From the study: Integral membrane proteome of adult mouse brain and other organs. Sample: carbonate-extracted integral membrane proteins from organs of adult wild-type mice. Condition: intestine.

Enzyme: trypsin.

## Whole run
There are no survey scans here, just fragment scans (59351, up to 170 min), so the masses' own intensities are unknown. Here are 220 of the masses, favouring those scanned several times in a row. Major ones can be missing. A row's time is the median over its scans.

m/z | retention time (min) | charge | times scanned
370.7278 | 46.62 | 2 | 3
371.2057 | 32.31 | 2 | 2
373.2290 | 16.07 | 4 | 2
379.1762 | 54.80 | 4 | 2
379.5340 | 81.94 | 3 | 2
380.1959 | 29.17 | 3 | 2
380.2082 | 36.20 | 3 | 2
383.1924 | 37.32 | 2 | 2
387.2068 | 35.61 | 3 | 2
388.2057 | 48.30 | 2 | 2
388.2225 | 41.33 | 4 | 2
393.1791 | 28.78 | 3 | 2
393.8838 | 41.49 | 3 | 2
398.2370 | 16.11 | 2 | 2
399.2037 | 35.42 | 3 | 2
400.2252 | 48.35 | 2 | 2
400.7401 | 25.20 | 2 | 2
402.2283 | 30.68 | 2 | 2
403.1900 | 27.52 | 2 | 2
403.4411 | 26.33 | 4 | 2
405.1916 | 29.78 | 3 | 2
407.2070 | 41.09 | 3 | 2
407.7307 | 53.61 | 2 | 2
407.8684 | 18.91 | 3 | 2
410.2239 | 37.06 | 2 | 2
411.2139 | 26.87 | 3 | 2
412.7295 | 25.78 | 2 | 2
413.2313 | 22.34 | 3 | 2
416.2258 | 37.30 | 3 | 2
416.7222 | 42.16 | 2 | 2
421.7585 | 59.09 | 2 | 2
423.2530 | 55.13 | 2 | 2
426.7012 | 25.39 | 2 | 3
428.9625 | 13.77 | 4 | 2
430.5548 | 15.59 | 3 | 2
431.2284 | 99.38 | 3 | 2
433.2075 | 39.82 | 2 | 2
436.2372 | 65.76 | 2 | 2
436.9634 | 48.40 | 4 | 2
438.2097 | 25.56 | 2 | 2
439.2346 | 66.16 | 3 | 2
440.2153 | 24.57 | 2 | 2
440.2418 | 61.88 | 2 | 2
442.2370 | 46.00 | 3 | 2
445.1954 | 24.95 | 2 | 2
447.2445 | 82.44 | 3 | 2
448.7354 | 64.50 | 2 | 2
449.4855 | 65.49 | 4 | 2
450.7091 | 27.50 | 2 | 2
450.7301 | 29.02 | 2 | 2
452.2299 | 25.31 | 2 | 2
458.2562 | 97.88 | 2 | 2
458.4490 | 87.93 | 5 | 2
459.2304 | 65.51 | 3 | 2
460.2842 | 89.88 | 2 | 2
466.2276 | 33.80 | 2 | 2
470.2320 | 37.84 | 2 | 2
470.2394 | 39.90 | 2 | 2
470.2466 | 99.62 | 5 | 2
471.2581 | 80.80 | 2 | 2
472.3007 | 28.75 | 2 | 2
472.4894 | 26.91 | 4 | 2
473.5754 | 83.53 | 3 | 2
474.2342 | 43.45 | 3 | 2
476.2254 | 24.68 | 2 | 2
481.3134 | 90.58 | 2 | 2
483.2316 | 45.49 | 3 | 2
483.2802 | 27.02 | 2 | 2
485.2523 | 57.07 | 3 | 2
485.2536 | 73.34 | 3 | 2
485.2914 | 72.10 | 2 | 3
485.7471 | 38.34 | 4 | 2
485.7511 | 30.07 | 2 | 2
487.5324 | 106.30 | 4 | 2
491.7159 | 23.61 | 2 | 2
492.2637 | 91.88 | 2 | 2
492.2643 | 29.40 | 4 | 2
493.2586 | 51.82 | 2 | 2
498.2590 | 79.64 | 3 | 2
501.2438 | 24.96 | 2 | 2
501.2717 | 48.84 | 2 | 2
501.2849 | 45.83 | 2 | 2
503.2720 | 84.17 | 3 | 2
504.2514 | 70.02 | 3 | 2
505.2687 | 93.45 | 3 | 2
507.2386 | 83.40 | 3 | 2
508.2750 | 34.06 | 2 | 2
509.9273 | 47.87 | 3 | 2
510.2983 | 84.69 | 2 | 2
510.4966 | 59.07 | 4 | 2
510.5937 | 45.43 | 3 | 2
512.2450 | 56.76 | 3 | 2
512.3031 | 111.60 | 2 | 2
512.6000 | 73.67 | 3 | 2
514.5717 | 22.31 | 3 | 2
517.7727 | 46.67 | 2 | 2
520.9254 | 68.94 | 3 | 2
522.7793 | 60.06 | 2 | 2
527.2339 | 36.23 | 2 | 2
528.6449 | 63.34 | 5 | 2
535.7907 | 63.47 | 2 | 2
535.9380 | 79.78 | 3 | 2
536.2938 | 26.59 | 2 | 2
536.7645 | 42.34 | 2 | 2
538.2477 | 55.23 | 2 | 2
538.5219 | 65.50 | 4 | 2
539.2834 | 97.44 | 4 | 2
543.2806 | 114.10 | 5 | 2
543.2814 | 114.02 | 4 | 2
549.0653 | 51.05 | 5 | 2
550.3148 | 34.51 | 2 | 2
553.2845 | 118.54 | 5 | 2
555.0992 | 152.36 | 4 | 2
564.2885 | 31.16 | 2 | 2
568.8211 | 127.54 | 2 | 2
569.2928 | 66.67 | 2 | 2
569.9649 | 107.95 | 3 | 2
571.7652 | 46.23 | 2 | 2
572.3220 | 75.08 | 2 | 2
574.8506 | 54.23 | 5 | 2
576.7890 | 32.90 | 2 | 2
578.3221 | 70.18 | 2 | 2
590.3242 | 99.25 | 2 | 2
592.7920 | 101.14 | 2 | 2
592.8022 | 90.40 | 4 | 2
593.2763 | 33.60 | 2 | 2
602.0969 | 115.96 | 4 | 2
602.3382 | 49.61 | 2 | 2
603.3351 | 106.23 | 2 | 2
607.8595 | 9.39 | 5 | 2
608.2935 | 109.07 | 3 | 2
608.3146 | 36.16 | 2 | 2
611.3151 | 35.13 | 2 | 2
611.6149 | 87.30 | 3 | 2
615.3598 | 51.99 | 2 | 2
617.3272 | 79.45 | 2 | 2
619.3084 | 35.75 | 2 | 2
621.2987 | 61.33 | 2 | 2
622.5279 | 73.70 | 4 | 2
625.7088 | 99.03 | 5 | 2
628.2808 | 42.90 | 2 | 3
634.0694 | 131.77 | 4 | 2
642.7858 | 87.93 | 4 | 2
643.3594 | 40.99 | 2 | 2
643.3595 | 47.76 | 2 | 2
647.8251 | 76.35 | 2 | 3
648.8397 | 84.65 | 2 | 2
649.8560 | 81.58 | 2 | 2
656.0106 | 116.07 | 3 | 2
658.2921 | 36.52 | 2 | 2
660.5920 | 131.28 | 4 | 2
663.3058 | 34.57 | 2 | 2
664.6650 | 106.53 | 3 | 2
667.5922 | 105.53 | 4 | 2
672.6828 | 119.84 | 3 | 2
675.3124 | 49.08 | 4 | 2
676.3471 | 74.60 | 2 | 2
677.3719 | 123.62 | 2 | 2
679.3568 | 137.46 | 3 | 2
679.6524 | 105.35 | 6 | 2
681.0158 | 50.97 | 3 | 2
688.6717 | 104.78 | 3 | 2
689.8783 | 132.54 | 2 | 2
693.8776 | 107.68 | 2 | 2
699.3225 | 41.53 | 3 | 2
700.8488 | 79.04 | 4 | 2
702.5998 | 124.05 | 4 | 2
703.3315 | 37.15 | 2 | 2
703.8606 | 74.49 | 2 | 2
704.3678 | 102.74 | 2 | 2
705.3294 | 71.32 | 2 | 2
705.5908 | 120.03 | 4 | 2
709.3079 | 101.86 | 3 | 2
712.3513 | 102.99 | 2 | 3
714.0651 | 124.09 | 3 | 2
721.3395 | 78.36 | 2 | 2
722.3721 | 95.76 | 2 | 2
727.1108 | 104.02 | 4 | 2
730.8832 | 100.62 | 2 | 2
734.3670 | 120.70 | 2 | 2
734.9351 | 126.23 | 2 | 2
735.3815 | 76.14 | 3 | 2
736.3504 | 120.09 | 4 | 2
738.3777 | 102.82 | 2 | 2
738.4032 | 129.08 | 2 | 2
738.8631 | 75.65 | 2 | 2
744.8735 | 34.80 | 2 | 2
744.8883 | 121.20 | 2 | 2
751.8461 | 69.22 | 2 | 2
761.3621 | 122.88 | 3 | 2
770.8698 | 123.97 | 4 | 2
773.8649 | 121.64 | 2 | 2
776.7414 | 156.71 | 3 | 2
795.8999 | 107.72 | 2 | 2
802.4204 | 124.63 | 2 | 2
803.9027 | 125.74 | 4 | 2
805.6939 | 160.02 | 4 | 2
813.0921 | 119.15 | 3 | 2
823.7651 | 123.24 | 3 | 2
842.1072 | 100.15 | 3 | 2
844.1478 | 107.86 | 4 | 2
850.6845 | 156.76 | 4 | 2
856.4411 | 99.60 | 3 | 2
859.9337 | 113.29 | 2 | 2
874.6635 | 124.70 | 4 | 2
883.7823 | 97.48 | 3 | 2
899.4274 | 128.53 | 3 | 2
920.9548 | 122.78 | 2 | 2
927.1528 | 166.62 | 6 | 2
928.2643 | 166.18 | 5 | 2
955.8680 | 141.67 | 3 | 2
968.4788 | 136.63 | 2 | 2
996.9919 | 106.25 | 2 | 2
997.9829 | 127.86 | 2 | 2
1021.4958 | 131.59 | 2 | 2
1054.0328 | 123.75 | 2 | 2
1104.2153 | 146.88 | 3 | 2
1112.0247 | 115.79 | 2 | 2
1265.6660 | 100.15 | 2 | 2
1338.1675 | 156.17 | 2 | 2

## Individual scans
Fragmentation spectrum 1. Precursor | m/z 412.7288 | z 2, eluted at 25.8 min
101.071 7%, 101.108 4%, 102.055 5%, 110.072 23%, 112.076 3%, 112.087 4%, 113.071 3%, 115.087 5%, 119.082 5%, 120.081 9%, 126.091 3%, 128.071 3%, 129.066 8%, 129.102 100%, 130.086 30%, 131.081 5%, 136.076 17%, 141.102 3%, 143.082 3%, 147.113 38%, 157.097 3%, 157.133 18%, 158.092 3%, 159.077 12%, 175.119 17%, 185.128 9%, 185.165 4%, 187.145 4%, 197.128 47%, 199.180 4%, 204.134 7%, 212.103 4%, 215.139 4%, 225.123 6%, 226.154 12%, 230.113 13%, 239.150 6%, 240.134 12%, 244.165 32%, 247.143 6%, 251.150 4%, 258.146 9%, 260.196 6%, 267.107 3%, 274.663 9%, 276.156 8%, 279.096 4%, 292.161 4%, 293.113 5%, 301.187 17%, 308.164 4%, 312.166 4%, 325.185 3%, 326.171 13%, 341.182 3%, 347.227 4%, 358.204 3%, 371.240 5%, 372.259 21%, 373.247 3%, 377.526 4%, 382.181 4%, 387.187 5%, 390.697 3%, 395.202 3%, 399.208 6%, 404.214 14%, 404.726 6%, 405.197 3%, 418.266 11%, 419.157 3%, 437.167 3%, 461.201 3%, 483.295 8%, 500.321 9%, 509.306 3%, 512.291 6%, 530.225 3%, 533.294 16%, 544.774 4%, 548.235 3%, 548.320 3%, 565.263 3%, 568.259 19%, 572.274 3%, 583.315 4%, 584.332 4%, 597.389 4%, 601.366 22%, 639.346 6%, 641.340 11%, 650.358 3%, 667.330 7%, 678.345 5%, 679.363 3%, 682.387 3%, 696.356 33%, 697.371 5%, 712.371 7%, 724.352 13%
Possible peptides:
* KYDASLK, 99%
From: Golgb1 protein (Golgb1, B2RWW2)
Annotated peaks:
ion	m/z
y1+	147.113
y2+	260.196
y3+	347.227
y4+	418.266
y5+	533.294
y6+	696.356
b5+	565.263
b6+	678.345
y1-H2O+	129.102
y1-NH3+	130.086
y5-H2O++	258.146
b4-NH3+	461.201
b5-NH3+	548.235
a1+	101.108
p-NH3++	404.214
DASL internal	387.187
YDAS internal	437.167
imm. Y	136.076
Another precursor seems to contribute: TGVYEEK [z=2] - b2+ 159.077, y2+ 276.156, y3+ 405.197, y4+ 568.259, y5+ 667.330, y6+ 724.352

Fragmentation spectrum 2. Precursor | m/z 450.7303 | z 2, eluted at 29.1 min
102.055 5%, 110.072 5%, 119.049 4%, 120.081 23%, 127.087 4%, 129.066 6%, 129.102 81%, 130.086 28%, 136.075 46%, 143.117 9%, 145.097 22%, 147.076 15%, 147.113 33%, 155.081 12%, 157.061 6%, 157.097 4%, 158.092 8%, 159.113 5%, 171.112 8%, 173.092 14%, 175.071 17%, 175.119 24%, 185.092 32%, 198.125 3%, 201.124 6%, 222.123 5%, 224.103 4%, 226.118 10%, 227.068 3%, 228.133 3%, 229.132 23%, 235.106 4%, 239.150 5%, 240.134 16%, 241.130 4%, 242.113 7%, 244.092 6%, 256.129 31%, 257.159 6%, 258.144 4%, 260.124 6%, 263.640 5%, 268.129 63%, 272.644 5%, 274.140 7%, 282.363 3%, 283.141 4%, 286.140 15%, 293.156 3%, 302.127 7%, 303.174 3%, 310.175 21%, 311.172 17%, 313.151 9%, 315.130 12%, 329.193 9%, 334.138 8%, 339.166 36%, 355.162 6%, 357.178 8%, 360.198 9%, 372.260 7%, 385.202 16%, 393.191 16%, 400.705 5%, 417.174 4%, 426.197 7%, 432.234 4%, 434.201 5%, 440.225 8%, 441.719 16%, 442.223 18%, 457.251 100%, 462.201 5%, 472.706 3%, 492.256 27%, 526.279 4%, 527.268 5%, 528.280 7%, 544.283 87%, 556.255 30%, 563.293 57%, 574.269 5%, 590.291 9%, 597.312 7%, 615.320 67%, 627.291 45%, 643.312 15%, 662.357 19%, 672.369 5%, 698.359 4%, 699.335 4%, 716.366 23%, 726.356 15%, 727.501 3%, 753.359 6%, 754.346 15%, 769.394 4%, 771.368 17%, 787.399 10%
Possible peptides:
* (+42.01)-AATASPGAGR, 99%
From: Mitochondrial 2-oxoglutarate/malate carrier protein (Slc25a11, Q9CR62)
Annotated peaks:
ion	m/z
y1+	175.119
y3+	303.174
y4+	360.198
y5+	457.251
y5++	229.132
y6+	544.283
y6++	272.644
y7+	615.320
y8+	716.366
y9+	787.399
b2+	185.092
b3+	286.140
b4+	357.178
y1-NH3+	158.092
y5-NH3+	440.225
y6-H2O+	526.279
y6-H2O++	263.640
y7-H2O+	597.312
y8-H2O+	698.359
y8-NH3+	699.335
y9-H2O+	769.394
y9-H2O++	385.202
b3-H2O+	268.129
b4-H2O+	339.166
b5-H2O+	426.197
a2+	157.097
a3+	258.144
p-H2O++	441.719
p-NH3++	442.223
PG-CO internal	127.087
GA internal	129.066
AT-CO internal	145.097
PG internal	155.081
AT internal	173.092
SPG-H2O internal	224.103
PGA internal	226.118
SPG internal	242.113
ASP internal	256.129
TAS internal	260.124
PGAG internal	283.141
ASPG internal	313.151
Another precursor seems to contribute: KQDAFYK [z=2] - y1+ 147.113, b2+ 257.159, y2+ 310.175, y4+ 528.280, b5+ 590.291, y5+ 643.312, b6+ 753.359, y6+ 771.368

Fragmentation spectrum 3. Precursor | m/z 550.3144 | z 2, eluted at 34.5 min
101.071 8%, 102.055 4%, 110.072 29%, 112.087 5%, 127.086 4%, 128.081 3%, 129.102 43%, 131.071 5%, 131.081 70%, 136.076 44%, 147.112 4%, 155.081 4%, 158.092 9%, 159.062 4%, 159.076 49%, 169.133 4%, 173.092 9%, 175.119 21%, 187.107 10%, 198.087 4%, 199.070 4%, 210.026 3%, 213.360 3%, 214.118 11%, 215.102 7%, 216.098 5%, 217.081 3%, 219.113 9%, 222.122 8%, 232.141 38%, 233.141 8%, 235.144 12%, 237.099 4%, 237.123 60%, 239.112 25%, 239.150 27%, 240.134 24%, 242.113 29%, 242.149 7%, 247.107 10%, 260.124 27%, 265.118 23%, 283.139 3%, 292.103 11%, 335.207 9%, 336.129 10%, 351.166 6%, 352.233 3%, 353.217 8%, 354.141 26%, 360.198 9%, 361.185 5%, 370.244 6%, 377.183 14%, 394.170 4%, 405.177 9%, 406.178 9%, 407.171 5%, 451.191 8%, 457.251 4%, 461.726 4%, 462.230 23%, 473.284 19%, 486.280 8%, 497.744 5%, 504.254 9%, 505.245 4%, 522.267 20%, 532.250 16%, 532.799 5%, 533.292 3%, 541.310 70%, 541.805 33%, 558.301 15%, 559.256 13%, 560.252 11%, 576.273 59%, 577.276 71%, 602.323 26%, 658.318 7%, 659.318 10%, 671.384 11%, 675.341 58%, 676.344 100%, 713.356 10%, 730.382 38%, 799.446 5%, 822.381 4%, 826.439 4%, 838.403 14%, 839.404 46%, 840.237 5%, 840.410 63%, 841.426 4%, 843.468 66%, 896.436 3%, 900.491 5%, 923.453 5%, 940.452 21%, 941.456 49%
Possible peptides:
* QKLQELQGR, 99%
From: Apolipoprotein A-I (Apoa1, Q00623)
Annotated peaks:
ion	m/z
y1+	175.119
y2+	232.141
y3+	360.198
y4+	473.284
y5+	602.323
y6+	730.382
y7+	843.468
y8++	486.280
b3+	370.244
y1-NH3+	158.092
y6-NH3+	713.356
y7-NH3+	826.439
b2-H2O+	239.150
b2-NH3+	240.134
b3-H2O+	352.233
b3-NH3+	353.217
a1+	101.071
p-H2O++	541.310
p-NH3++	541.805
imm. E	102.055
imm. R-NH3	112.087
Another precursor seems to contribute: EATQITQGPR [z=2] - y4+ 457.251, y5+ 558.301, y6+ 671.384, y7+ 799.446, y8+ 900.491

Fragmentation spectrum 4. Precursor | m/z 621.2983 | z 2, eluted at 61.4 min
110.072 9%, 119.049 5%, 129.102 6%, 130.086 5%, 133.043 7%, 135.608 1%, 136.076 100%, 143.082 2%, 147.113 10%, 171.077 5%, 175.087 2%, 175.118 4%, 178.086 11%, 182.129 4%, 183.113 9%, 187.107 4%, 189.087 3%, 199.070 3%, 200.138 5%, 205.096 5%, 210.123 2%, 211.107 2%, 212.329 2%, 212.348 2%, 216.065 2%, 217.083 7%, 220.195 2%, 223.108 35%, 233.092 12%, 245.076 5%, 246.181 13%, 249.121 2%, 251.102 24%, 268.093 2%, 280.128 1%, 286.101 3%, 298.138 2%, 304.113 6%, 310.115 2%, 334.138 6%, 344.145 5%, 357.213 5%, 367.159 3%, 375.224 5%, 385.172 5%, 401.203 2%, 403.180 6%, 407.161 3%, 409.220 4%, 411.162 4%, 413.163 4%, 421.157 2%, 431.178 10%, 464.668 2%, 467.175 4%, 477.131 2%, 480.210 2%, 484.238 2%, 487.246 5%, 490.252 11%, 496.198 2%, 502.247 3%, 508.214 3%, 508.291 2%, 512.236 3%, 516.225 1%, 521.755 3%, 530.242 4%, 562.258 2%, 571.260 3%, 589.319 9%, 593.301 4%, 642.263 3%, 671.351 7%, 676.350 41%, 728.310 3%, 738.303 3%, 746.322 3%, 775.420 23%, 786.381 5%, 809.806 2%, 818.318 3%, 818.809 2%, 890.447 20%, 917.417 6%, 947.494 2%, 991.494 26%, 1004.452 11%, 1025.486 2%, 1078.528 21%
Possible peptides:
* YSTDVSVDEVK, 99%
From: Glutamate dehydrogenase 1, mitochondrial (Glud1, P26443)
Annotated peaks:
ion	m/z
y1+	147.113
y2+	246.181
y3+	375.224
y4+	490.252
y5+	589.319
y6+	676.350
y7+	775.420
y8+	890.447
y9+	991.494
y10+	1078.528
b2+	251.102
b4+	467.175
y1-H2O+	129.102
y1-NH3+	130.086
y3-H2O+	357.213
y9-H2O++	487.246
b2-H2O+	233.092
b3-H2O+	334.138
a2+	223.108
ST-H2O internal	171.077
VS internal	187.107
ST internal	189.087
TD-H2O internal	199.070
TD internal	217.083
DE internal	245.076
STD-H2O internal	286.101
STD internal	304.113
VDE internal	344.145
DVSV internal	401.203
STDV internal	403.180
SVDE internal	431.178
imm. Y	136.076
Another precursor seems to contribute: QVC(+57.02)SSC(+57.02)HSMDYVAYR [z=3] - y1+ 175.118, y3+ 409.220, y4+ 508.291, y5+ 671.351, y6+ 786.381, y7+ 917.417, y8+ 1004.452

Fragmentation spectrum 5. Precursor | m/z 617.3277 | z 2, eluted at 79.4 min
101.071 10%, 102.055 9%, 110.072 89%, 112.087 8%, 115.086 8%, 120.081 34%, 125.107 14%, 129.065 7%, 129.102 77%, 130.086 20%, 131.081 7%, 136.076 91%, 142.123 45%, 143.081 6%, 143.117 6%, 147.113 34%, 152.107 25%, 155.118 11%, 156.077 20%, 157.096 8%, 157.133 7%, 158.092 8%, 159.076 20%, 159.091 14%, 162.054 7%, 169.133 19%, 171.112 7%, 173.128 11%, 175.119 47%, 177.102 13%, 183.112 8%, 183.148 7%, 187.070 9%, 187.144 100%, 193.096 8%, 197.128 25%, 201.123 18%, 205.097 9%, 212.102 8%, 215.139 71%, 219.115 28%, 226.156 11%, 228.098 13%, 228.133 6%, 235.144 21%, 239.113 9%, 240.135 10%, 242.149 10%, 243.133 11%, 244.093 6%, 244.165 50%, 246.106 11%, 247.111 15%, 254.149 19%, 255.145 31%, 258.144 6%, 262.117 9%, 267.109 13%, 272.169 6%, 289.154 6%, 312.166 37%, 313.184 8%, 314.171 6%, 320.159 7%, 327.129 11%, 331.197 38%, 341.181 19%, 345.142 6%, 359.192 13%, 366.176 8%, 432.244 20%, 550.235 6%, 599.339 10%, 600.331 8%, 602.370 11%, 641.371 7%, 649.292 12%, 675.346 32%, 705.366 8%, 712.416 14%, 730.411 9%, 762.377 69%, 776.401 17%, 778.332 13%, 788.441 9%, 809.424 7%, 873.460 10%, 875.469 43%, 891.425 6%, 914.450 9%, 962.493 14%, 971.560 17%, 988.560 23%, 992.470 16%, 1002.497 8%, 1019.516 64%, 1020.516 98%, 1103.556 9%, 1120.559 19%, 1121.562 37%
Possible peptides:
* LTGSLSGWTSPK, 99%
From: Aconitate hydratase, mitochondrial (Aco2, Q99KI0)
Annotated peaks:
ion	m/z
y1+	147.113
y2+	244.165
y3+	331.197
y4+	432.244
y6+	675.346
y7+	762.377
y8+	875.469
y9+	962.493
y10+	1019.516
y11+	1120.559
b2+	215.139
b4+	359.192
y1-H2O+	129.102
y1-NH3+	130.086
y2-H2O+	226.156
y3-H2O+	313.184
y3-NH3+	314.171
y10-NH3+	1002.497
b2-H2O+	197.128
b3-H2O+	254.149
b4-H2O+	341.181
a2+	187.144
TGS-H2O internal	228.098
GSL-H2O internal	240.135
TGS internal	246.106
GSL internal	258.144
imm. W	159.091

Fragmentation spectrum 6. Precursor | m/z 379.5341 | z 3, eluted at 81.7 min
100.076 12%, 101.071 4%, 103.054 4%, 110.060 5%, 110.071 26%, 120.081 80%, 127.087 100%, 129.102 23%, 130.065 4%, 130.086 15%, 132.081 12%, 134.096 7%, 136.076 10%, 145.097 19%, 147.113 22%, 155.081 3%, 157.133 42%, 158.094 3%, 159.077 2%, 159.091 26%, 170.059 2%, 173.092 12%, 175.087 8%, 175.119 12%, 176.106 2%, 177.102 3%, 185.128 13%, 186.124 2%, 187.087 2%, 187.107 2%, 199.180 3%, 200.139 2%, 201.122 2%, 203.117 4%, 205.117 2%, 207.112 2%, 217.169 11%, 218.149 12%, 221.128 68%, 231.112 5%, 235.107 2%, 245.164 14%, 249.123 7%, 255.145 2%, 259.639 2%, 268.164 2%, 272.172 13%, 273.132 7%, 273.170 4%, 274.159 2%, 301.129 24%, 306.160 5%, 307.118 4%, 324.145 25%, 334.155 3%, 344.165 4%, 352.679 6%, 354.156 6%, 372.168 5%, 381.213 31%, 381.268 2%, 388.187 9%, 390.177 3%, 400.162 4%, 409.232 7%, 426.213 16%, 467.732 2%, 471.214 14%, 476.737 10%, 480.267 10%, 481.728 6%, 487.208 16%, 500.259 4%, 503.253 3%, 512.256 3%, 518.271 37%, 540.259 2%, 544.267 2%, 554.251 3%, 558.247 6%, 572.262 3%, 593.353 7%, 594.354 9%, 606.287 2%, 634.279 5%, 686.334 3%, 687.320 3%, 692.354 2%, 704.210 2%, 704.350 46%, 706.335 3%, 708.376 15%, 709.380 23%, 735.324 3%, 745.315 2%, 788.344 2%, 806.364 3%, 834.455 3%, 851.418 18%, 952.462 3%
Possible peptides:
* LATFWHYAK, 99%
From: ATP synthase F(0) complex subunit g, mitochondrial (Atp5mg, Q9CPQ8)
Annotated peaks:
ion	m/z
y1+	147.113
y2+	218.149
y3+	381.213
y4+	518.271
y4++	259.639
y5+	704.350
y5++	352.679
y6+	851.418
y6++	426.213
y7+	952.462
y7++	476.737
y8++	512.256
b2+	185.128
y1-H2O+	129.102
y1-NH3+	130.086
y2-H2O+	200.139
y2-NH3+	201.122
y4-H2O+	500.259
y5-NH3+	687.320
y5-NH3++	344.165
y7-H2O++	467.732
y8-H2O++	503.253
b3-H2O+	268.164
a2+	157.133
AT-CO internal	145.097
AT-H2O internal	155.081
AT internal	173.092
YA-CO internal	207.112
TF-CO internal	221.128
TF-H2O internal	231.112
YA internal	235.107
TF internal	249.123
HY-CO internal	273.132
HY internal	301.129
FW-CO internal	306.160
WH internal	324.145
FW internal	334.155
HYA internal	372.168
FWH internal	471.214
WHY internal	487.208
WHYA internal	558.247
TFWH internal	572.262
FWHY internal	634.279
imm. H	110.071
imm. F	120.081
imm. Y	136.076
imm. W	159.091

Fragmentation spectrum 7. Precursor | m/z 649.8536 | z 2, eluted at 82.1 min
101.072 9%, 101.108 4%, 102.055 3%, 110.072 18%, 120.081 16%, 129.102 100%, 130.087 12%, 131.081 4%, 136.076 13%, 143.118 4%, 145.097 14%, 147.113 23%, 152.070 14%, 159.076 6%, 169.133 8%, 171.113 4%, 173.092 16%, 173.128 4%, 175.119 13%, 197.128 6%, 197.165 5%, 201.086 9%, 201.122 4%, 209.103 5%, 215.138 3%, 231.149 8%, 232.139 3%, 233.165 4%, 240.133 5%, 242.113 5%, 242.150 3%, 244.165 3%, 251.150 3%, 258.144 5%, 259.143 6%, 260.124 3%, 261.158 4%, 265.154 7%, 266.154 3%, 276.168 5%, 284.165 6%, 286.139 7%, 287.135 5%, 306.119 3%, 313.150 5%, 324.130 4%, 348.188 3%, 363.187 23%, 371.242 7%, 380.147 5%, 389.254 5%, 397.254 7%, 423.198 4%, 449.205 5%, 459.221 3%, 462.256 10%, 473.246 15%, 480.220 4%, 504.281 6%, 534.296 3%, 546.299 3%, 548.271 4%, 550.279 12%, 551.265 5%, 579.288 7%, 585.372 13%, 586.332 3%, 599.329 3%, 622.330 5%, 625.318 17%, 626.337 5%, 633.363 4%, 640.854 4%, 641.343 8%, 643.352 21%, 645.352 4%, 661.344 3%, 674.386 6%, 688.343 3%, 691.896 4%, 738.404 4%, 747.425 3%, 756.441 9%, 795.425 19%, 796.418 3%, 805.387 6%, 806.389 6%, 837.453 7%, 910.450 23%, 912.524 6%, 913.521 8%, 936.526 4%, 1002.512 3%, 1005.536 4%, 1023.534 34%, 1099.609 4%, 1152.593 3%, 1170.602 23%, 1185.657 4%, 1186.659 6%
Possible peptides:
* KFLDGIYVSEK, 99%
From: Large ribosomal subunit protein uL6 (Rpl9, P51410)
Annotated peaks:
ion	m/z
y1+	147.113
y3+	363.187
y4+	462.256
y5+	625.318
y6+	738.404
y7+	795.425
y8+	910.450
y10+	1170.602
b2+	276.168
b3+	389.254
b4+	504.281
b6+	674.386
b7+	837.453
b8+	936.526
b10+	1152.593
y1-H2O+	129.102
y1-NH3+	130.087
y2-H2O+	258.144
b2-NH3+	259.143
b3-H2O+	371.242
b9-H2O+	1005.536
a1+	101.108
p-H2O++	640.854
p-NH3++	641.343
LDG internal	286.139
DGIY internal	449.205
imm. E	102.055
imm. F	120.081
imm. Y	136.076

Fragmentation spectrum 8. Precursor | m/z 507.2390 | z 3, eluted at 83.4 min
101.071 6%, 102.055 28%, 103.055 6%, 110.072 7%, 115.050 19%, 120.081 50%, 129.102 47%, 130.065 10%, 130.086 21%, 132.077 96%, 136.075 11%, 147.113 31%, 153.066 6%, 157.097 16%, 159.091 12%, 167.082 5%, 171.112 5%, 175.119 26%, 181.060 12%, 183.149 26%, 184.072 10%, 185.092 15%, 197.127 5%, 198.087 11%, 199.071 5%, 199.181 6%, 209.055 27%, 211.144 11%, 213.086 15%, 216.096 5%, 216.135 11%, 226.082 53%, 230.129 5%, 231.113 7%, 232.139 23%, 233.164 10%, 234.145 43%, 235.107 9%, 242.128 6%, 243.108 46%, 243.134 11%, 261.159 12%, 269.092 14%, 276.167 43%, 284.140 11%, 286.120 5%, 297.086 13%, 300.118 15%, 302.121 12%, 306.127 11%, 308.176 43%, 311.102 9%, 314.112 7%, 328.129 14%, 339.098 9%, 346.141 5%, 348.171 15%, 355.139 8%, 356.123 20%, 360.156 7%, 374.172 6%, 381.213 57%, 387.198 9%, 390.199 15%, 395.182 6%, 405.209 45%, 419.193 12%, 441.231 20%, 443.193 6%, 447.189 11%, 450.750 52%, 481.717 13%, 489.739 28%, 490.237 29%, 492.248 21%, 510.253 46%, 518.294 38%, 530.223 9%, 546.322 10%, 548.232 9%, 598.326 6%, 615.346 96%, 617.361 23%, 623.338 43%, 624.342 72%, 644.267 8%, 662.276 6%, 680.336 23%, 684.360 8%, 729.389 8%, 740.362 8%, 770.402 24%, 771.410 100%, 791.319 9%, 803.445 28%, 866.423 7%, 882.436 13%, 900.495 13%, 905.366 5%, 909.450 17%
Possible peptides:
* SPDFTNENPLETR, 99%
From: Sodium/potassium-transporting ATPase subunit alpha-1 (Atp1a1, Q8VDN2)
Annotated peaks:
ion	m/z
y1+	175.119
y2+	276.167
y3+	405.209
y4+	518.294
y5+	615.346
y5++	308.176
y6+	729.389
b2+	185.092
b3+	300.118
b4+	447.189
b5+	548.232
b6+	662.276
b7+	791.319
b8+	905.366
y3-H2O+	387.198
b2-H2O+	167.082
b5-H2O+	530.223
b6-H2O+	644.267
a2+	157.097
a4+	419.193
PDF internal	360.156
PLET internal	441.231
imm. E	102.055
imm. F	120.081
Another precursor seems to contribute: LPWAGQLTK [z=2] - y1+ 147.113, b2+ 211.144, y5+ 546.322, y6+ 617.361, y7+ 803.445, y8+ 900.495

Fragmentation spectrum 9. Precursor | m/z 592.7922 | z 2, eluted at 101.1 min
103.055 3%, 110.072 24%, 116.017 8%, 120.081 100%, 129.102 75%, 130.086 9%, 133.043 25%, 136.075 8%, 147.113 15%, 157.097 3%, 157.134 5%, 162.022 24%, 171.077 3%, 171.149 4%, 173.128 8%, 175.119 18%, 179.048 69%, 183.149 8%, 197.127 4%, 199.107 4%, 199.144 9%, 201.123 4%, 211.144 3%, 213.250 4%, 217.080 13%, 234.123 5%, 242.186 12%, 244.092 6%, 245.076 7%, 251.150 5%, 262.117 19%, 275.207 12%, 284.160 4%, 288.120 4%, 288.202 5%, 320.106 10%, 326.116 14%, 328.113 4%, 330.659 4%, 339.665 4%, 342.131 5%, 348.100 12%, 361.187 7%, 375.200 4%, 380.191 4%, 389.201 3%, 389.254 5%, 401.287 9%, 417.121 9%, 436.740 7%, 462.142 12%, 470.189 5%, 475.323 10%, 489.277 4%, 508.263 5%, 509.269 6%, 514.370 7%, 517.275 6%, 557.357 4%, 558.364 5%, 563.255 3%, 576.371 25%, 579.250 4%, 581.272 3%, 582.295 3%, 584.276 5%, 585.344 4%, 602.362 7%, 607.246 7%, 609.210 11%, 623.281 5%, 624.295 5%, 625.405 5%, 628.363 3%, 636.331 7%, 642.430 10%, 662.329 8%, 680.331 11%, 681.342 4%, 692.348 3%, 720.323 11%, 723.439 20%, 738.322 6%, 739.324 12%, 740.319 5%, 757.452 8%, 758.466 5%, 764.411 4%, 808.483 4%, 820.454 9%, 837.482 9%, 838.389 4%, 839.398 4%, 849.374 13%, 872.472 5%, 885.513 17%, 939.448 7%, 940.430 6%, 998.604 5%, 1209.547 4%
Possible peptides:
* C(+39.99)GFNFTSLKK, 70%
From: Solute carrier family 15 member 1 (Slc15a1, Q9JIP7), if the peptide is right
Annotated peaks:
ion	m/z
y1+	147.113
y2+	275.207
y4+	475.323
y5+	576.371
y6+	723.439
y7+	837.482
b3+	348.100
b4+	462.142
b5+	609.210
y1-H2O+	129.102
y1-NH3+	130.086
y5-H2O+	558.364
y7-NH3+	820.454
a1+	116.017
a3+	320.106
p-NH3++	584.276
imm. F	120.081

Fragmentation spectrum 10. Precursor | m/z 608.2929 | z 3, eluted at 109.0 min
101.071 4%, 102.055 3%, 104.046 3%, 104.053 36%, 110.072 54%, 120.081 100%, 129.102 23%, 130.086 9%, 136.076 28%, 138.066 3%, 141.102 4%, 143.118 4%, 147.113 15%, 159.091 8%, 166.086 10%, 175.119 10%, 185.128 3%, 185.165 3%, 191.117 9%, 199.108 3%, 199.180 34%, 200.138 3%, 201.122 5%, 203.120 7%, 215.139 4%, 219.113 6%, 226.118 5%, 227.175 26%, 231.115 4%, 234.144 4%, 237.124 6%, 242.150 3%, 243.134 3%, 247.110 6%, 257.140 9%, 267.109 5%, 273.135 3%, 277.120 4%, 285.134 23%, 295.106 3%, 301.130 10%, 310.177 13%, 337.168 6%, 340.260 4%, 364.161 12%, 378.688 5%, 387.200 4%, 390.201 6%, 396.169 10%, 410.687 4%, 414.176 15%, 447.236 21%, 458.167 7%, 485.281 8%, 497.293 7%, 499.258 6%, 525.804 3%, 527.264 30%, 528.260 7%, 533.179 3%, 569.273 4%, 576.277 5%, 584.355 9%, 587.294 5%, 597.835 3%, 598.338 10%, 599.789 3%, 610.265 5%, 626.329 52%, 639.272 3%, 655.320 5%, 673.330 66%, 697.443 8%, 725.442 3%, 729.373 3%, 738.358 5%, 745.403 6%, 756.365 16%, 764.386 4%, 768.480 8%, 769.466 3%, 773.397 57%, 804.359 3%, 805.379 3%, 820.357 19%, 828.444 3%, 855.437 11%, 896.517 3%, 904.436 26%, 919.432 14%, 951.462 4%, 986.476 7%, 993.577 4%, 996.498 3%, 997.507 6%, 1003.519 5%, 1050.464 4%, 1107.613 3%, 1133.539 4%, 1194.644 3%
Possible peptides:
* HFELVFMVM(+15.99)PEHYK, 99%
From: Galectin-4 (Lgals4, Q8K419) (or a close relative)
Annotated peaks:
ion	m/z
y1+	147.113
y2+	310.177
y3+	447.236
y4+	576.277
y5+	673.330
y5++	337.168
y6+	820.357
y6++	410.687
y7+	919.432
y8+	1050.464
b2+	285.134
b3+	414.176
b4+	527.264
b5+	626.329
b6+	773.397
b6++	387.200
b7+	904.436
y1-H2O+	129.102
y1-NH3+	130.086
y5-H2O+	655.320
y6-CH4SO+	756.365
y6-CH4SO++	378.688
y7-CH4SO+	855.437
y8-CH4SO+	986.476
y9-CH4SO+	1133.539
b3-H2O+	396.169
a2+	257.140
a5+	598.338
a6+	745.403
MV-CO internal	203.120
EL-CO internal	215.139
MV internal	231.115
EL internal	243.134
VM(+15.99) internal	247.110
EH internal	267.109
HY-CO internal	273.135
FE internal	277.120
HY internal	301.130
PEH internal	364.161
FEL internal	390.201
imm. E	102.055
imm. M	104.053
imm. H	110.072
imm. F	120.081
imm. Y	136.076

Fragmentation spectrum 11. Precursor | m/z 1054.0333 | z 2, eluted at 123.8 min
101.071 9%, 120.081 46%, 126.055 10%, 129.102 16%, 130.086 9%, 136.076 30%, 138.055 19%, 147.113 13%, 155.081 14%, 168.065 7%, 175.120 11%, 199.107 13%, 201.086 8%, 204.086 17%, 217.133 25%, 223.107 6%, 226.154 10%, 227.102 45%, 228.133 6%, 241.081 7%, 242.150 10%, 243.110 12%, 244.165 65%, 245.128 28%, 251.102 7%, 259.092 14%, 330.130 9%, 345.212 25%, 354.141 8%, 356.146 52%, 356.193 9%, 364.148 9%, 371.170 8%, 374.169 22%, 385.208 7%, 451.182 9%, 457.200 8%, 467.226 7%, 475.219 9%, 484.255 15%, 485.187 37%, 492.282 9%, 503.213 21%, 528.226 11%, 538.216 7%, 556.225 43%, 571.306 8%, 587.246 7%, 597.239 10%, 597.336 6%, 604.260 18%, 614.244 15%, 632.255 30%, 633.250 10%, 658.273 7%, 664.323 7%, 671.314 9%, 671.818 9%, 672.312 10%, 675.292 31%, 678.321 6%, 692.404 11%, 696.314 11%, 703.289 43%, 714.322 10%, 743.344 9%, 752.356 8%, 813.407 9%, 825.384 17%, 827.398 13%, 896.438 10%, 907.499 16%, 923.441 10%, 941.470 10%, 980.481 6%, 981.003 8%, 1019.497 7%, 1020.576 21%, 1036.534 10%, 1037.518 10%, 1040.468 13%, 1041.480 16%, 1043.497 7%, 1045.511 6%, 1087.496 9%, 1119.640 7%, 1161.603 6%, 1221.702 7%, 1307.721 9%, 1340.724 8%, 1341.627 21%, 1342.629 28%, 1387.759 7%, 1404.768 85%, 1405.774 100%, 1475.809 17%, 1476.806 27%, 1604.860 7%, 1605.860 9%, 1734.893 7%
Possible peptides:
* FPEEEAPSTVLSQSLFTPK, 99%
From: Dolichyl-diphosphooligosaccharide--protein glycosyltransferase subunit 2 (Rpn2, Q9DBG6)
Annotated peaks:
ion	m/z
y1+	147.113
y2+	244.165
y3+	345.212
y4+	492.282
y6+	692.404
y9+	1020.576
y10+	1119.640
y12+	1307.721
y13+	1404.768
y14+	1475.809
y15+	1604.860
b2+	245.128
b3+	374.169
b4+	503.213
b5+	632.255
b6+	703.289
b10+	1087.496
y1-H2O+	129.102
y1-NH3+	130.086
y2-H2O+	226.154
y13-NH3+	1387.759
b5-H2O+	614.244
a2+	217.133
a4+	475.219
a5+	604.260
p-NH3++	1045.511
EEA internal	330.130
PEE internal	356.146
PSTV internal	385.208
PEEE internal	485.187
PEEEA internal	556.225
imm. Q	101.071
imm. F	120.081
y13+ 13C	1405.774
y14+ 13C	1476.806
y15+ 13C	1605.860

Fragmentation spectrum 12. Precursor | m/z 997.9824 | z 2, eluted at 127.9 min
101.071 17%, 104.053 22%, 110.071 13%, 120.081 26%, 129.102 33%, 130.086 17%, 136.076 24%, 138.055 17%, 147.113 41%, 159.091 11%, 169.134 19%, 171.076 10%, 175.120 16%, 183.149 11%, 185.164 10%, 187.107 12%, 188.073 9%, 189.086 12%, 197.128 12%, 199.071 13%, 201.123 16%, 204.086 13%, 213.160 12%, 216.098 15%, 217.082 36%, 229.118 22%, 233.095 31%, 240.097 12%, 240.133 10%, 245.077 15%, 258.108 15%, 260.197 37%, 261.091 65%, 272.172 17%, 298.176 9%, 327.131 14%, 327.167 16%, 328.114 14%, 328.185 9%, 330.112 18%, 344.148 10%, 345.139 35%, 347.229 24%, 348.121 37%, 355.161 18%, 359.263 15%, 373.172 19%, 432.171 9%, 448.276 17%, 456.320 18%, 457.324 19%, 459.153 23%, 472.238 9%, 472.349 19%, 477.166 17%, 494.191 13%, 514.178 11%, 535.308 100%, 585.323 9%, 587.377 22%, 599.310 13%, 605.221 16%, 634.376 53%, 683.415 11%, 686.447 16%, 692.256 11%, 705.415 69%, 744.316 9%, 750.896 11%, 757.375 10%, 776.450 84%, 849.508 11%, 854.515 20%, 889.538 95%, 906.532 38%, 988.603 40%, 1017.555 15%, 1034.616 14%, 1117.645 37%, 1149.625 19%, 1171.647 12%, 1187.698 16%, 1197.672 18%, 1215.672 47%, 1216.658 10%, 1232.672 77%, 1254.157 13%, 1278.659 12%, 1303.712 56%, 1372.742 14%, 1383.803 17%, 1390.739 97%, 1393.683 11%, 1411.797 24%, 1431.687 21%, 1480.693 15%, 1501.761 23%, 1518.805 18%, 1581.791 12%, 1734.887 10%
Possible peptides:
* MESEQSADEVLAAVSTSLK, 99%
From: Ectonucleoside triphosphate diphosphohydrolase 1 (Entpd1, P55772)
Annotated peaks:
ion	m/z
y1+	147.113
y2+	260.197
y3+	347.229
y4+	448.276
y5+	535.308
y6+	634.376
y7+	705.415
y8+	776.450
y9+	889.538
y10+	988.603
y11+	1117.645
y12+	1232.672
y13+	1303.712
y14+	1390.739
y15+	1518.805
y17+	1734.887
b2+	261.091
b3+	348.121
b4+	477.166
b5+	605.221
b6+	692.256
y1-H2O+	129.102
y1-NH3+	130.086
y14-H2O+	1372.742
y15-NH3+	1501.761
y15-H2O++	750.896
b3-H2O+	330.112
b4-H2O+	459.153
a2+	233.095
ST-H2O internal	171.076
VL-CO internal	185.164
VS internal	187.107
ST internal	189.086
ES-H2O internal	199.071
SL internal	201.123
VL internal	213.160
QS internal	216.098
ES internal	217.082
EQ-H2O internal	240.097
DE internal	245.077
EQ internal	258.108
SEQ-H2O internal	327.131
DEV internal	344.148
SEQ internal	345.139
SEQS internal	432.171
imm. Q	101.071
imm. M	104.053
Another precursor seems to contribute: IDGSLVIRPYTPVTSDEDQGYVDLVIK [z=3] - b2+ 229.118, y3+ 359.263, b4+ 373.172, y4+ 472.349, b6+ 585.323, y5+ 587.377, y6+ 686.447, y7+ 849.508, b8+ 854.515, y8+ 906.532, b11+ 1215.672, y11+ 1278.659, y12+ 1393.683, b13+ 1411.797

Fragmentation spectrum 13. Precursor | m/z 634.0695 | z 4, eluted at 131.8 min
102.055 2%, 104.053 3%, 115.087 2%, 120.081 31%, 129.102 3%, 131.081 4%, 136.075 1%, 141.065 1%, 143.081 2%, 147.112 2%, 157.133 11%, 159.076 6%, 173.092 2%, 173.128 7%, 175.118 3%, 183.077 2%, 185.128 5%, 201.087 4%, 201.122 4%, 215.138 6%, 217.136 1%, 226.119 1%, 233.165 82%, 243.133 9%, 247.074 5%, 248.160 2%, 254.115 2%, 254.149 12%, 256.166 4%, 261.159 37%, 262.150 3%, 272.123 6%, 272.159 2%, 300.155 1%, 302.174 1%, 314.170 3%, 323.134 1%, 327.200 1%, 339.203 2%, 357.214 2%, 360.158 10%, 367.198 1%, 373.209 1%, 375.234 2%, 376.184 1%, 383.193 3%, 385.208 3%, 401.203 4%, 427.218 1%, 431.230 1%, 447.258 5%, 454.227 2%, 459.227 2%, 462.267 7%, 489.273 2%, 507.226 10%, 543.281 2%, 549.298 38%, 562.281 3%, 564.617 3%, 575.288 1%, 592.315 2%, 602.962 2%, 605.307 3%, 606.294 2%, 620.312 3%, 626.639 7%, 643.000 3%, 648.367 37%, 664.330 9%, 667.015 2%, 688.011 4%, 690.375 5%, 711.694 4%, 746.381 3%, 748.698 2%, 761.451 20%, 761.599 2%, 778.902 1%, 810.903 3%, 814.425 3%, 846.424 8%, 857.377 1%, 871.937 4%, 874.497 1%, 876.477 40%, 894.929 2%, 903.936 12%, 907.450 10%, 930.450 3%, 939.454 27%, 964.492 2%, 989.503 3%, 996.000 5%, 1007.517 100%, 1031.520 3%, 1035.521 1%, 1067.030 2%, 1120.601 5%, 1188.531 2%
Possible peptides:
* ASLEAAIADAEQRGEM(+15.99)AIKDAQTK, 99%
From: Keratin, type II cytoskeletal 8 (Krt8, P11679) (or a close relative)
Annotated peaks:
ion	m/z
y1+	147.112
y2+	248.160
y4+	447.258
y5+	562.281
y6+	690.375
y8+	874.497
y13++	746.381
y14++	810.903
y15++	846.424
y15+++	564.617
y16++	903.936
y16+++	602.962
y17++	939.454
y17+++	626.639
y18++	996.000
y18+++	664.330
y19++	1031.520
y19+++	688.011
y20++	1067.030
y20+++	711.694
b2+	159.076
b3+	272.159
b4+	401.203
b6+	543.281
y1-H2O+	129.102
y14-CH4SO++	778.902
y15-CH4SO++	814.425
y16-CH4SO++	871.937
y16-H2O++	894.929
y17-CH4SO++	907.450
y17-H2O++	930.450
b2-H2O+	141.065
b3-H2O+	254.149
b4-H2O+	383.193
b5-H2O+	454.227
a2+	131.081
a4+	373.209
EAA-H2O internal	254.115
AAI internal	256.166
EAA internal	272.123
IAD internal	300.155
LEA internal	314.170
AAIA internal	327.200
IKD internal	357.214
LEAA internal	385.208
imm. E	102.055
imm. M	104.053
Another precursor seems to contribute: FIMDLVSSLSR [z=2] - y1+ 175.118, b2+ 261.159, y2+ 262.150, y3+ 375.234, y4+ 462.267, b4+ 507.226, y5+ 549.298, b5+ 620.312, y6+ 648.367, y7+ 761.451, y8+ 876.477, y9+ 1007.517, y10+ 1120.601

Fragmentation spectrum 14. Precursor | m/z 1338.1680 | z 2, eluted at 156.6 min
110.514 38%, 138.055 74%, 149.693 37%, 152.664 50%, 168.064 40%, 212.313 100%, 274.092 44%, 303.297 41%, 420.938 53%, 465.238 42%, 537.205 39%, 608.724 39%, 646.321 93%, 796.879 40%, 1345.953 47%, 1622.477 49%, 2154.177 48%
Possible peptides:
* TSLYLASSASAEFFADIALAPMEAAK, 60%
From: Solute carrier family 25 member 3 (Slc25a3, Q8VEM8), if the peptide is right
Annotated peaks:
ion	m/z
y6+	646.321
b4+	465.238

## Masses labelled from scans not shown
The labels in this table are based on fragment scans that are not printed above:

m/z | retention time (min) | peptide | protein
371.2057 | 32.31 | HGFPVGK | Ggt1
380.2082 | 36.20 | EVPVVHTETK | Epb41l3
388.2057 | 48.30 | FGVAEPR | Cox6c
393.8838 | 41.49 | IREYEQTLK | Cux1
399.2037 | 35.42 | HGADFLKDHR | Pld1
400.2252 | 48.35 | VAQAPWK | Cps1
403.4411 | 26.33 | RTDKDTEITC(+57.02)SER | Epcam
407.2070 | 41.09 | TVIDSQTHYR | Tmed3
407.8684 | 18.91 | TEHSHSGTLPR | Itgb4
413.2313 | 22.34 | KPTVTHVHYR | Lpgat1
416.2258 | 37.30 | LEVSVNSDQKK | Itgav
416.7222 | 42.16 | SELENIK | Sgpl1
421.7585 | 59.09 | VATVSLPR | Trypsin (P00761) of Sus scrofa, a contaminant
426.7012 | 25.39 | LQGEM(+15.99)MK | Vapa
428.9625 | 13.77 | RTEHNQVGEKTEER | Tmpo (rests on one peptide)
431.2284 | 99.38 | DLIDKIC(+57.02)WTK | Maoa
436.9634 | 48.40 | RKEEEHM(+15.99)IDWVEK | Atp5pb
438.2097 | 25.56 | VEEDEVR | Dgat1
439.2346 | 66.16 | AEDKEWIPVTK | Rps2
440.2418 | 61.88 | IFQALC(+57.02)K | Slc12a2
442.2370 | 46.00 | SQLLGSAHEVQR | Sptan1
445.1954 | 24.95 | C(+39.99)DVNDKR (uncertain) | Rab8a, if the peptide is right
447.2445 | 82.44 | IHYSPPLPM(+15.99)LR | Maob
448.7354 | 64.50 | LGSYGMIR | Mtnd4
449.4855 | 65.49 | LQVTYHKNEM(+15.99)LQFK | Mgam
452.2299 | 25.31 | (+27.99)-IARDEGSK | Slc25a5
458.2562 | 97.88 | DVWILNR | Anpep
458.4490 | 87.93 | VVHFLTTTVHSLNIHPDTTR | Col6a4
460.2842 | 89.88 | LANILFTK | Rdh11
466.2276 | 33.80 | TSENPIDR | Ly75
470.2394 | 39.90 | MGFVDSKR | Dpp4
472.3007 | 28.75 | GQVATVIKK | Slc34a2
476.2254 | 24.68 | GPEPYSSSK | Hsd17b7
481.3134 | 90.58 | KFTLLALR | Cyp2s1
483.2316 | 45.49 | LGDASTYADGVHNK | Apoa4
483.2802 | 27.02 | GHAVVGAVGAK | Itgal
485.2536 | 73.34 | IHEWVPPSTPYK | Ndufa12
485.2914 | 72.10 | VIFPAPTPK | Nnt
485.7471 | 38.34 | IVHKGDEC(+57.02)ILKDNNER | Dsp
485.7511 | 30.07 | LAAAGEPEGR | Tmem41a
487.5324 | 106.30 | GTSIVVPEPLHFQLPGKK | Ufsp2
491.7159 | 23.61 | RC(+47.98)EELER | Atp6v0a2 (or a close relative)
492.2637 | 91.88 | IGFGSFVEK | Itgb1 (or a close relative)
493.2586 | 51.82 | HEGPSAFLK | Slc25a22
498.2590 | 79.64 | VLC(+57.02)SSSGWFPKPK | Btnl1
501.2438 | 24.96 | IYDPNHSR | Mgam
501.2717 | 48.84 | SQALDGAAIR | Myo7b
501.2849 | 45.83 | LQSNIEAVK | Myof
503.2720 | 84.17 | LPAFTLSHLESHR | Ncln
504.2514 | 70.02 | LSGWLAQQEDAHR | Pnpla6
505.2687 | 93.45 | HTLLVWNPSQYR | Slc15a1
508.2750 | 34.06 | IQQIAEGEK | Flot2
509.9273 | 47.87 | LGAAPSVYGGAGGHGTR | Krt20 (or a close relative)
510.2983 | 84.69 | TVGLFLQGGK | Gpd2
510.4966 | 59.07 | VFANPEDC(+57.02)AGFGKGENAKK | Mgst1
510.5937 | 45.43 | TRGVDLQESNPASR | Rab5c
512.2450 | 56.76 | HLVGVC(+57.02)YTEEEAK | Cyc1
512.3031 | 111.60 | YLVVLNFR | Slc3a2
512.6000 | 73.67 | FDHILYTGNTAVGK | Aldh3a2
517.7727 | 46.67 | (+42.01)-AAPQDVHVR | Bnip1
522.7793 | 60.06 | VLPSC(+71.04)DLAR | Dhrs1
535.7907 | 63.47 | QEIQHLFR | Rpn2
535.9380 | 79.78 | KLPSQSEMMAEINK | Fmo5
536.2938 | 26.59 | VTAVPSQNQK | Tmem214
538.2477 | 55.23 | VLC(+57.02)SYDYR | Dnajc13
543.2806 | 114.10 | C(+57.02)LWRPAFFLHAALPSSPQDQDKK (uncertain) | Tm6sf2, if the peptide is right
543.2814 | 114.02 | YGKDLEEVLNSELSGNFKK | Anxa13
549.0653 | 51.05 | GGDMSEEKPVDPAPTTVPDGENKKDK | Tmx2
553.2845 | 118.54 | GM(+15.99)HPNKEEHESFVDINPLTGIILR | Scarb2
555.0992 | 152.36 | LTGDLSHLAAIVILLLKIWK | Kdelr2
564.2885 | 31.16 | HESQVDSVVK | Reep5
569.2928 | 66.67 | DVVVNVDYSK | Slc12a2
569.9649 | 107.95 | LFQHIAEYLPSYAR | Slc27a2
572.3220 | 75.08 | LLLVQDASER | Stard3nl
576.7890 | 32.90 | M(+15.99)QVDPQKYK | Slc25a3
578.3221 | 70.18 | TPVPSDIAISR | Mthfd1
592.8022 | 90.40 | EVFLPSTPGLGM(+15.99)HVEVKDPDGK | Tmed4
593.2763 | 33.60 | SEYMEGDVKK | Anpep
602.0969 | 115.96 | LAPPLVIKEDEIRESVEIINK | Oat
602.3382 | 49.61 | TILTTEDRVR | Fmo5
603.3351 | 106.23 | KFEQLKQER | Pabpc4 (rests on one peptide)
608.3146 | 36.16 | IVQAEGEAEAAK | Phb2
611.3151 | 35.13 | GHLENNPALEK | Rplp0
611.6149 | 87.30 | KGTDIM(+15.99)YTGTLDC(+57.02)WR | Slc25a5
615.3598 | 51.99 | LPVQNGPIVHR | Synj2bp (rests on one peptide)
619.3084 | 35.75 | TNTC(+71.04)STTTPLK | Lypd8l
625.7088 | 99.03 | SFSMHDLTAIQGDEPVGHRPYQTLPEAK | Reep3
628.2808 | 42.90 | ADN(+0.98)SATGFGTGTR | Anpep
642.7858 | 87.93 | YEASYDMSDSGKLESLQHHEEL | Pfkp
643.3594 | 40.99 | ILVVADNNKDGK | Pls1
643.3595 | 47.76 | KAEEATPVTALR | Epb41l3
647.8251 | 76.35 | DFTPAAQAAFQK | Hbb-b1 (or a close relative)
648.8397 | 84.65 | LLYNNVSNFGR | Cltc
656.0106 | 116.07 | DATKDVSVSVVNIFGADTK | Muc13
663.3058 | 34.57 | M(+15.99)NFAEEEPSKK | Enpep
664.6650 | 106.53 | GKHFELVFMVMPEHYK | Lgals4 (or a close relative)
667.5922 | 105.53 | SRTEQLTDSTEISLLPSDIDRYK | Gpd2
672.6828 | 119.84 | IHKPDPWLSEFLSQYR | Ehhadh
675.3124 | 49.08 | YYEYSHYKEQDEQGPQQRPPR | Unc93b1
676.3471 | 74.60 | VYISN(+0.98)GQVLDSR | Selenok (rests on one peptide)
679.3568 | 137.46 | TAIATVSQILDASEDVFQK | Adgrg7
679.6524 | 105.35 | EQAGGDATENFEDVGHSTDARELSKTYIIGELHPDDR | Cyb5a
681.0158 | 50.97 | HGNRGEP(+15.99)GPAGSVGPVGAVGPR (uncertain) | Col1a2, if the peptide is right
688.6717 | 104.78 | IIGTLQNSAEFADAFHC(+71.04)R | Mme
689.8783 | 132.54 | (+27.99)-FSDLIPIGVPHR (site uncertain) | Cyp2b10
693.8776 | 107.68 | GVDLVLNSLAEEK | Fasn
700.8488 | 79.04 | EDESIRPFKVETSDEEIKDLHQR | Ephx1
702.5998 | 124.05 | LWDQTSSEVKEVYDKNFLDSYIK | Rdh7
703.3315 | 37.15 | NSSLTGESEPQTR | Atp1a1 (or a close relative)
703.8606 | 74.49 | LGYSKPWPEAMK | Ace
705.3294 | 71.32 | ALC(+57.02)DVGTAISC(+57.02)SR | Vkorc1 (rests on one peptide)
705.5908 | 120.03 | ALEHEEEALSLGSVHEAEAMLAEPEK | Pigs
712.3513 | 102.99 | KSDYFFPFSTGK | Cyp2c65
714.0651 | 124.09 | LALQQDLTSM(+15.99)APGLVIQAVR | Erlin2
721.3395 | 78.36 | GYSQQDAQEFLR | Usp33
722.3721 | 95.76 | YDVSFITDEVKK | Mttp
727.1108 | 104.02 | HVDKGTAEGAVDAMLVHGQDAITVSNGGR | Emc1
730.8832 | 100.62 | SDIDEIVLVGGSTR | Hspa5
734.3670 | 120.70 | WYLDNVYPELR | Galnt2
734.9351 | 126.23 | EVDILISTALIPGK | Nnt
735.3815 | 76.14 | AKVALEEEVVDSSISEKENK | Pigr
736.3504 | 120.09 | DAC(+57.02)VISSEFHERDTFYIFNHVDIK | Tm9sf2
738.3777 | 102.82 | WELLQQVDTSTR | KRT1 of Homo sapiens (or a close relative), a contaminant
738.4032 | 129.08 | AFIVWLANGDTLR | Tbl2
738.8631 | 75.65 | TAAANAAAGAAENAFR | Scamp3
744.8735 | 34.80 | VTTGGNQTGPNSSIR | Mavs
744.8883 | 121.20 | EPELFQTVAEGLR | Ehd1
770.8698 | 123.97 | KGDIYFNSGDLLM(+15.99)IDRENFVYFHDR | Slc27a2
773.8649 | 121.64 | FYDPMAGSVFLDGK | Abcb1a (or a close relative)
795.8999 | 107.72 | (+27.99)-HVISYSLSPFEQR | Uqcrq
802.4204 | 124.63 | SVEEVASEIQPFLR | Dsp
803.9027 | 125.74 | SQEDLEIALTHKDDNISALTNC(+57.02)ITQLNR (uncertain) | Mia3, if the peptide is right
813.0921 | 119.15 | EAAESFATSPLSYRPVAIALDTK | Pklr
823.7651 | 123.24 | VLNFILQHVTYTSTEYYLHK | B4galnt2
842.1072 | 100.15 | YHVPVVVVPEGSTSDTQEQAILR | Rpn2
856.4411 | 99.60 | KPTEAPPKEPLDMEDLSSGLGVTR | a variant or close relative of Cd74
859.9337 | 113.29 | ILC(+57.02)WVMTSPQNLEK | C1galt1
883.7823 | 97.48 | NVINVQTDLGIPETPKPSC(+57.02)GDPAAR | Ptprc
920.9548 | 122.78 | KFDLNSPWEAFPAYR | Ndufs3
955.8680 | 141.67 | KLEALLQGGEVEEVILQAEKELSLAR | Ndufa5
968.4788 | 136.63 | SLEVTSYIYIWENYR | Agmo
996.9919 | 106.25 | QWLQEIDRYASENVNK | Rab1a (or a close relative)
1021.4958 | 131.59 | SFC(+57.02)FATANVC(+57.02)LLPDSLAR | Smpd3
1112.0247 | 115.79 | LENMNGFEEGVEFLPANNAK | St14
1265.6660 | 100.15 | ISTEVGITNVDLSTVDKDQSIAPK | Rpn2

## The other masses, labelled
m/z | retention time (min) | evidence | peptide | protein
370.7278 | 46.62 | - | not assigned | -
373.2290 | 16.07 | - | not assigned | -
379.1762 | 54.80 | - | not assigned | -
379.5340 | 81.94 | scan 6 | LATFWHYAK | Atp5mg
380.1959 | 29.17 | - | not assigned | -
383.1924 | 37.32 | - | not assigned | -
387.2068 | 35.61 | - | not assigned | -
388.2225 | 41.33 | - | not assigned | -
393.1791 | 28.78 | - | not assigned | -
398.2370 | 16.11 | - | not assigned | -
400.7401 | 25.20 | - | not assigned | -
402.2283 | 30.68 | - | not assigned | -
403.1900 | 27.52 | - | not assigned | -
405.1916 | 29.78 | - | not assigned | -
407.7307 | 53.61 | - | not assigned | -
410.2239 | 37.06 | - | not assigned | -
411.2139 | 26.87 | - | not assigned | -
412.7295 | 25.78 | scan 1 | KYDASLK | Golgb1
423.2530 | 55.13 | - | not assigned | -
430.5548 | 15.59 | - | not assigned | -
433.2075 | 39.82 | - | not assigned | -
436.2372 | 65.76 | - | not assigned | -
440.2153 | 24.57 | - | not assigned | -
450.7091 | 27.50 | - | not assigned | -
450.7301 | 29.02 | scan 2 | (+42.01)-AATASPGAGR | Slc25a11
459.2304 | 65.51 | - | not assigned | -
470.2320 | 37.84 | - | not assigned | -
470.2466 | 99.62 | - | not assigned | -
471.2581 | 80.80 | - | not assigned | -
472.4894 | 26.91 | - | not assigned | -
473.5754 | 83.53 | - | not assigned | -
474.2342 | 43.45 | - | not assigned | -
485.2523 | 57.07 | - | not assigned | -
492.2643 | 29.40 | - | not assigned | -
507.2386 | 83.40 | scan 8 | SPDFTNENPLETR | Atp1a1
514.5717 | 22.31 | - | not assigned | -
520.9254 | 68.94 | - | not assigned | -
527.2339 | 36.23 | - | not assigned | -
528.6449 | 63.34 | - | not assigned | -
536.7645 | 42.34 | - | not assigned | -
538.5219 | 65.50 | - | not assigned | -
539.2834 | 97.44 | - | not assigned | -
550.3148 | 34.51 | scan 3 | QKLQELQGR | Apoa1
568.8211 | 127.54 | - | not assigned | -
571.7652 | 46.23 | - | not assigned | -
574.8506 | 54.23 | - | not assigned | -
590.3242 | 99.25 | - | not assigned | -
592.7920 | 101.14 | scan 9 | C(+39.99)GFNFTSLKK (uncertain) | Slc15a1, if the peptide is right
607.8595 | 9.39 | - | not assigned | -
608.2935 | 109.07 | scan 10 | HFELVFMVM(+15.99)PEHYK | Lgals4 (or a close relative)
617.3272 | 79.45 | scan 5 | LTGSLSGWTSPK | Aco2
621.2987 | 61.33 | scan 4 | YSTDVSVDEVK | Glud1
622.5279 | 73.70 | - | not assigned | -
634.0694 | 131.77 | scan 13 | ASLEAAIADAEQRGEM(+15.99)AIKDAQTK | Krt8 (or a close relative)
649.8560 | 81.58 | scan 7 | KFLDGIYVSEK | Rpl9
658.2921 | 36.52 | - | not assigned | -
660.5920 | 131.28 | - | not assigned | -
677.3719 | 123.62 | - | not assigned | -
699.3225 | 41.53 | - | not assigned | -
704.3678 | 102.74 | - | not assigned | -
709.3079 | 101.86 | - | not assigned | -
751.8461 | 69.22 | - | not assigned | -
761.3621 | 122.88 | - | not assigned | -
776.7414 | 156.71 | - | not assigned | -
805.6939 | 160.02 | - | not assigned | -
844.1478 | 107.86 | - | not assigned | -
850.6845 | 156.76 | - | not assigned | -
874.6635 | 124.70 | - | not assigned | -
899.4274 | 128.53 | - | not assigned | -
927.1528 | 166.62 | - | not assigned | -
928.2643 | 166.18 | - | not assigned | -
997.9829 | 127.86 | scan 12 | MESEQSADEVLAAVSTSLK | Entpd1
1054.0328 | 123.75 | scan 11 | FPEEEAPSTVLSQSLFTPK | Rpn2
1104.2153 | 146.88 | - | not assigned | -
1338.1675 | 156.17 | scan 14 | TSLYLASSASAEFFADIALAPMEAAK (uncertain) | Slc25a3, if the peptide is right

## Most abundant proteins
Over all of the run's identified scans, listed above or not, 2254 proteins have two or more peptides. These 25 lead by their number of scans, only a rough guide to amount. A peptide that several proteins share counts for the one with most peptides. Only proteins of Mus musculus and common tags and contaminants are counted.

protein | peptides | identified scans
Sodium/potassium-transporting ATPase subunit alpha-1 (Atp1a1, Q8VDN2) | 154 | 611
Aminopeptidase N (Anpep, P97449) | 102 | 432
Sucrase-isomaltase, intestinal (Sis, F8VQM5) | 147 | 375
Sucrase-isomaltase, intestinal (Mgam, A0A571BF69) | 170 | 345
Long-chain-fatty-acid--CoA ligase 5 (Acsl5, Q8JZR0) | 86 | 271
Lactase/phlorizin hydrolase (Lct, F8VPT3) | 113 | 201
ADP/ATP translocase 2 (Slc25a5, P51881) | 42 | 187
Glutamyl aminopeptidase (Enpep, P16406) | 71 | 164
Endoplasmic reticulum chaperone BiP (Hspa5, P20029) | 60 | 157
Keratin, type II cytoskeletal 8 (Krt8, P11679) | 64 | 156
ADP/ATP translocase 1 (Slc25a4, P48962) | 42 | 152
Myosin-11 (Myh11, O08638) | 106 | 148
Amine oxidase [flavin-containing] A (Maoa, Q64133) | 55 | 148
UDP-glucuronosyltransferase 1A7 (Ugt1a7, Q6ZQM8) | 50 | 145
Calnexin (Canx, P35564) | 59 | 141
Cadherin-17 (Cdh17, Q9R100) | 54 | 137
Sodium/potassium-transporting ATPase subunit beta-1 (Atp1b1, P14094) | 46 | 134
ATP-binding cassette sub-family D member 3 (Abcd3, P55096) | 59 | 130
Dolichyl-diphosphooligosaccharide--protein glycosyltransferase subunit 1 (Rpn1, Q91YQ5) | 61 | 127
Unconventional myosin-Ia (Myo1a, O88329) | 76 | 125
Collagen alpha-3(VI) chain (Col6a3, E9PWQ3) | 93 | 122
Sarcoplasmic/endoplasmic reticulum calcium ATPase 2 (Atp2a2, O55143) | 62 | 121
MICOS complex subunit Mic60 (Immt, Q8CAQ8) | 71 | 117
Solute carrier family 25 member 3 (Slc25a3, Q8VEM8) | 35 | 115
Desmoplakin (Dsp, E9Q557) | 101 | 114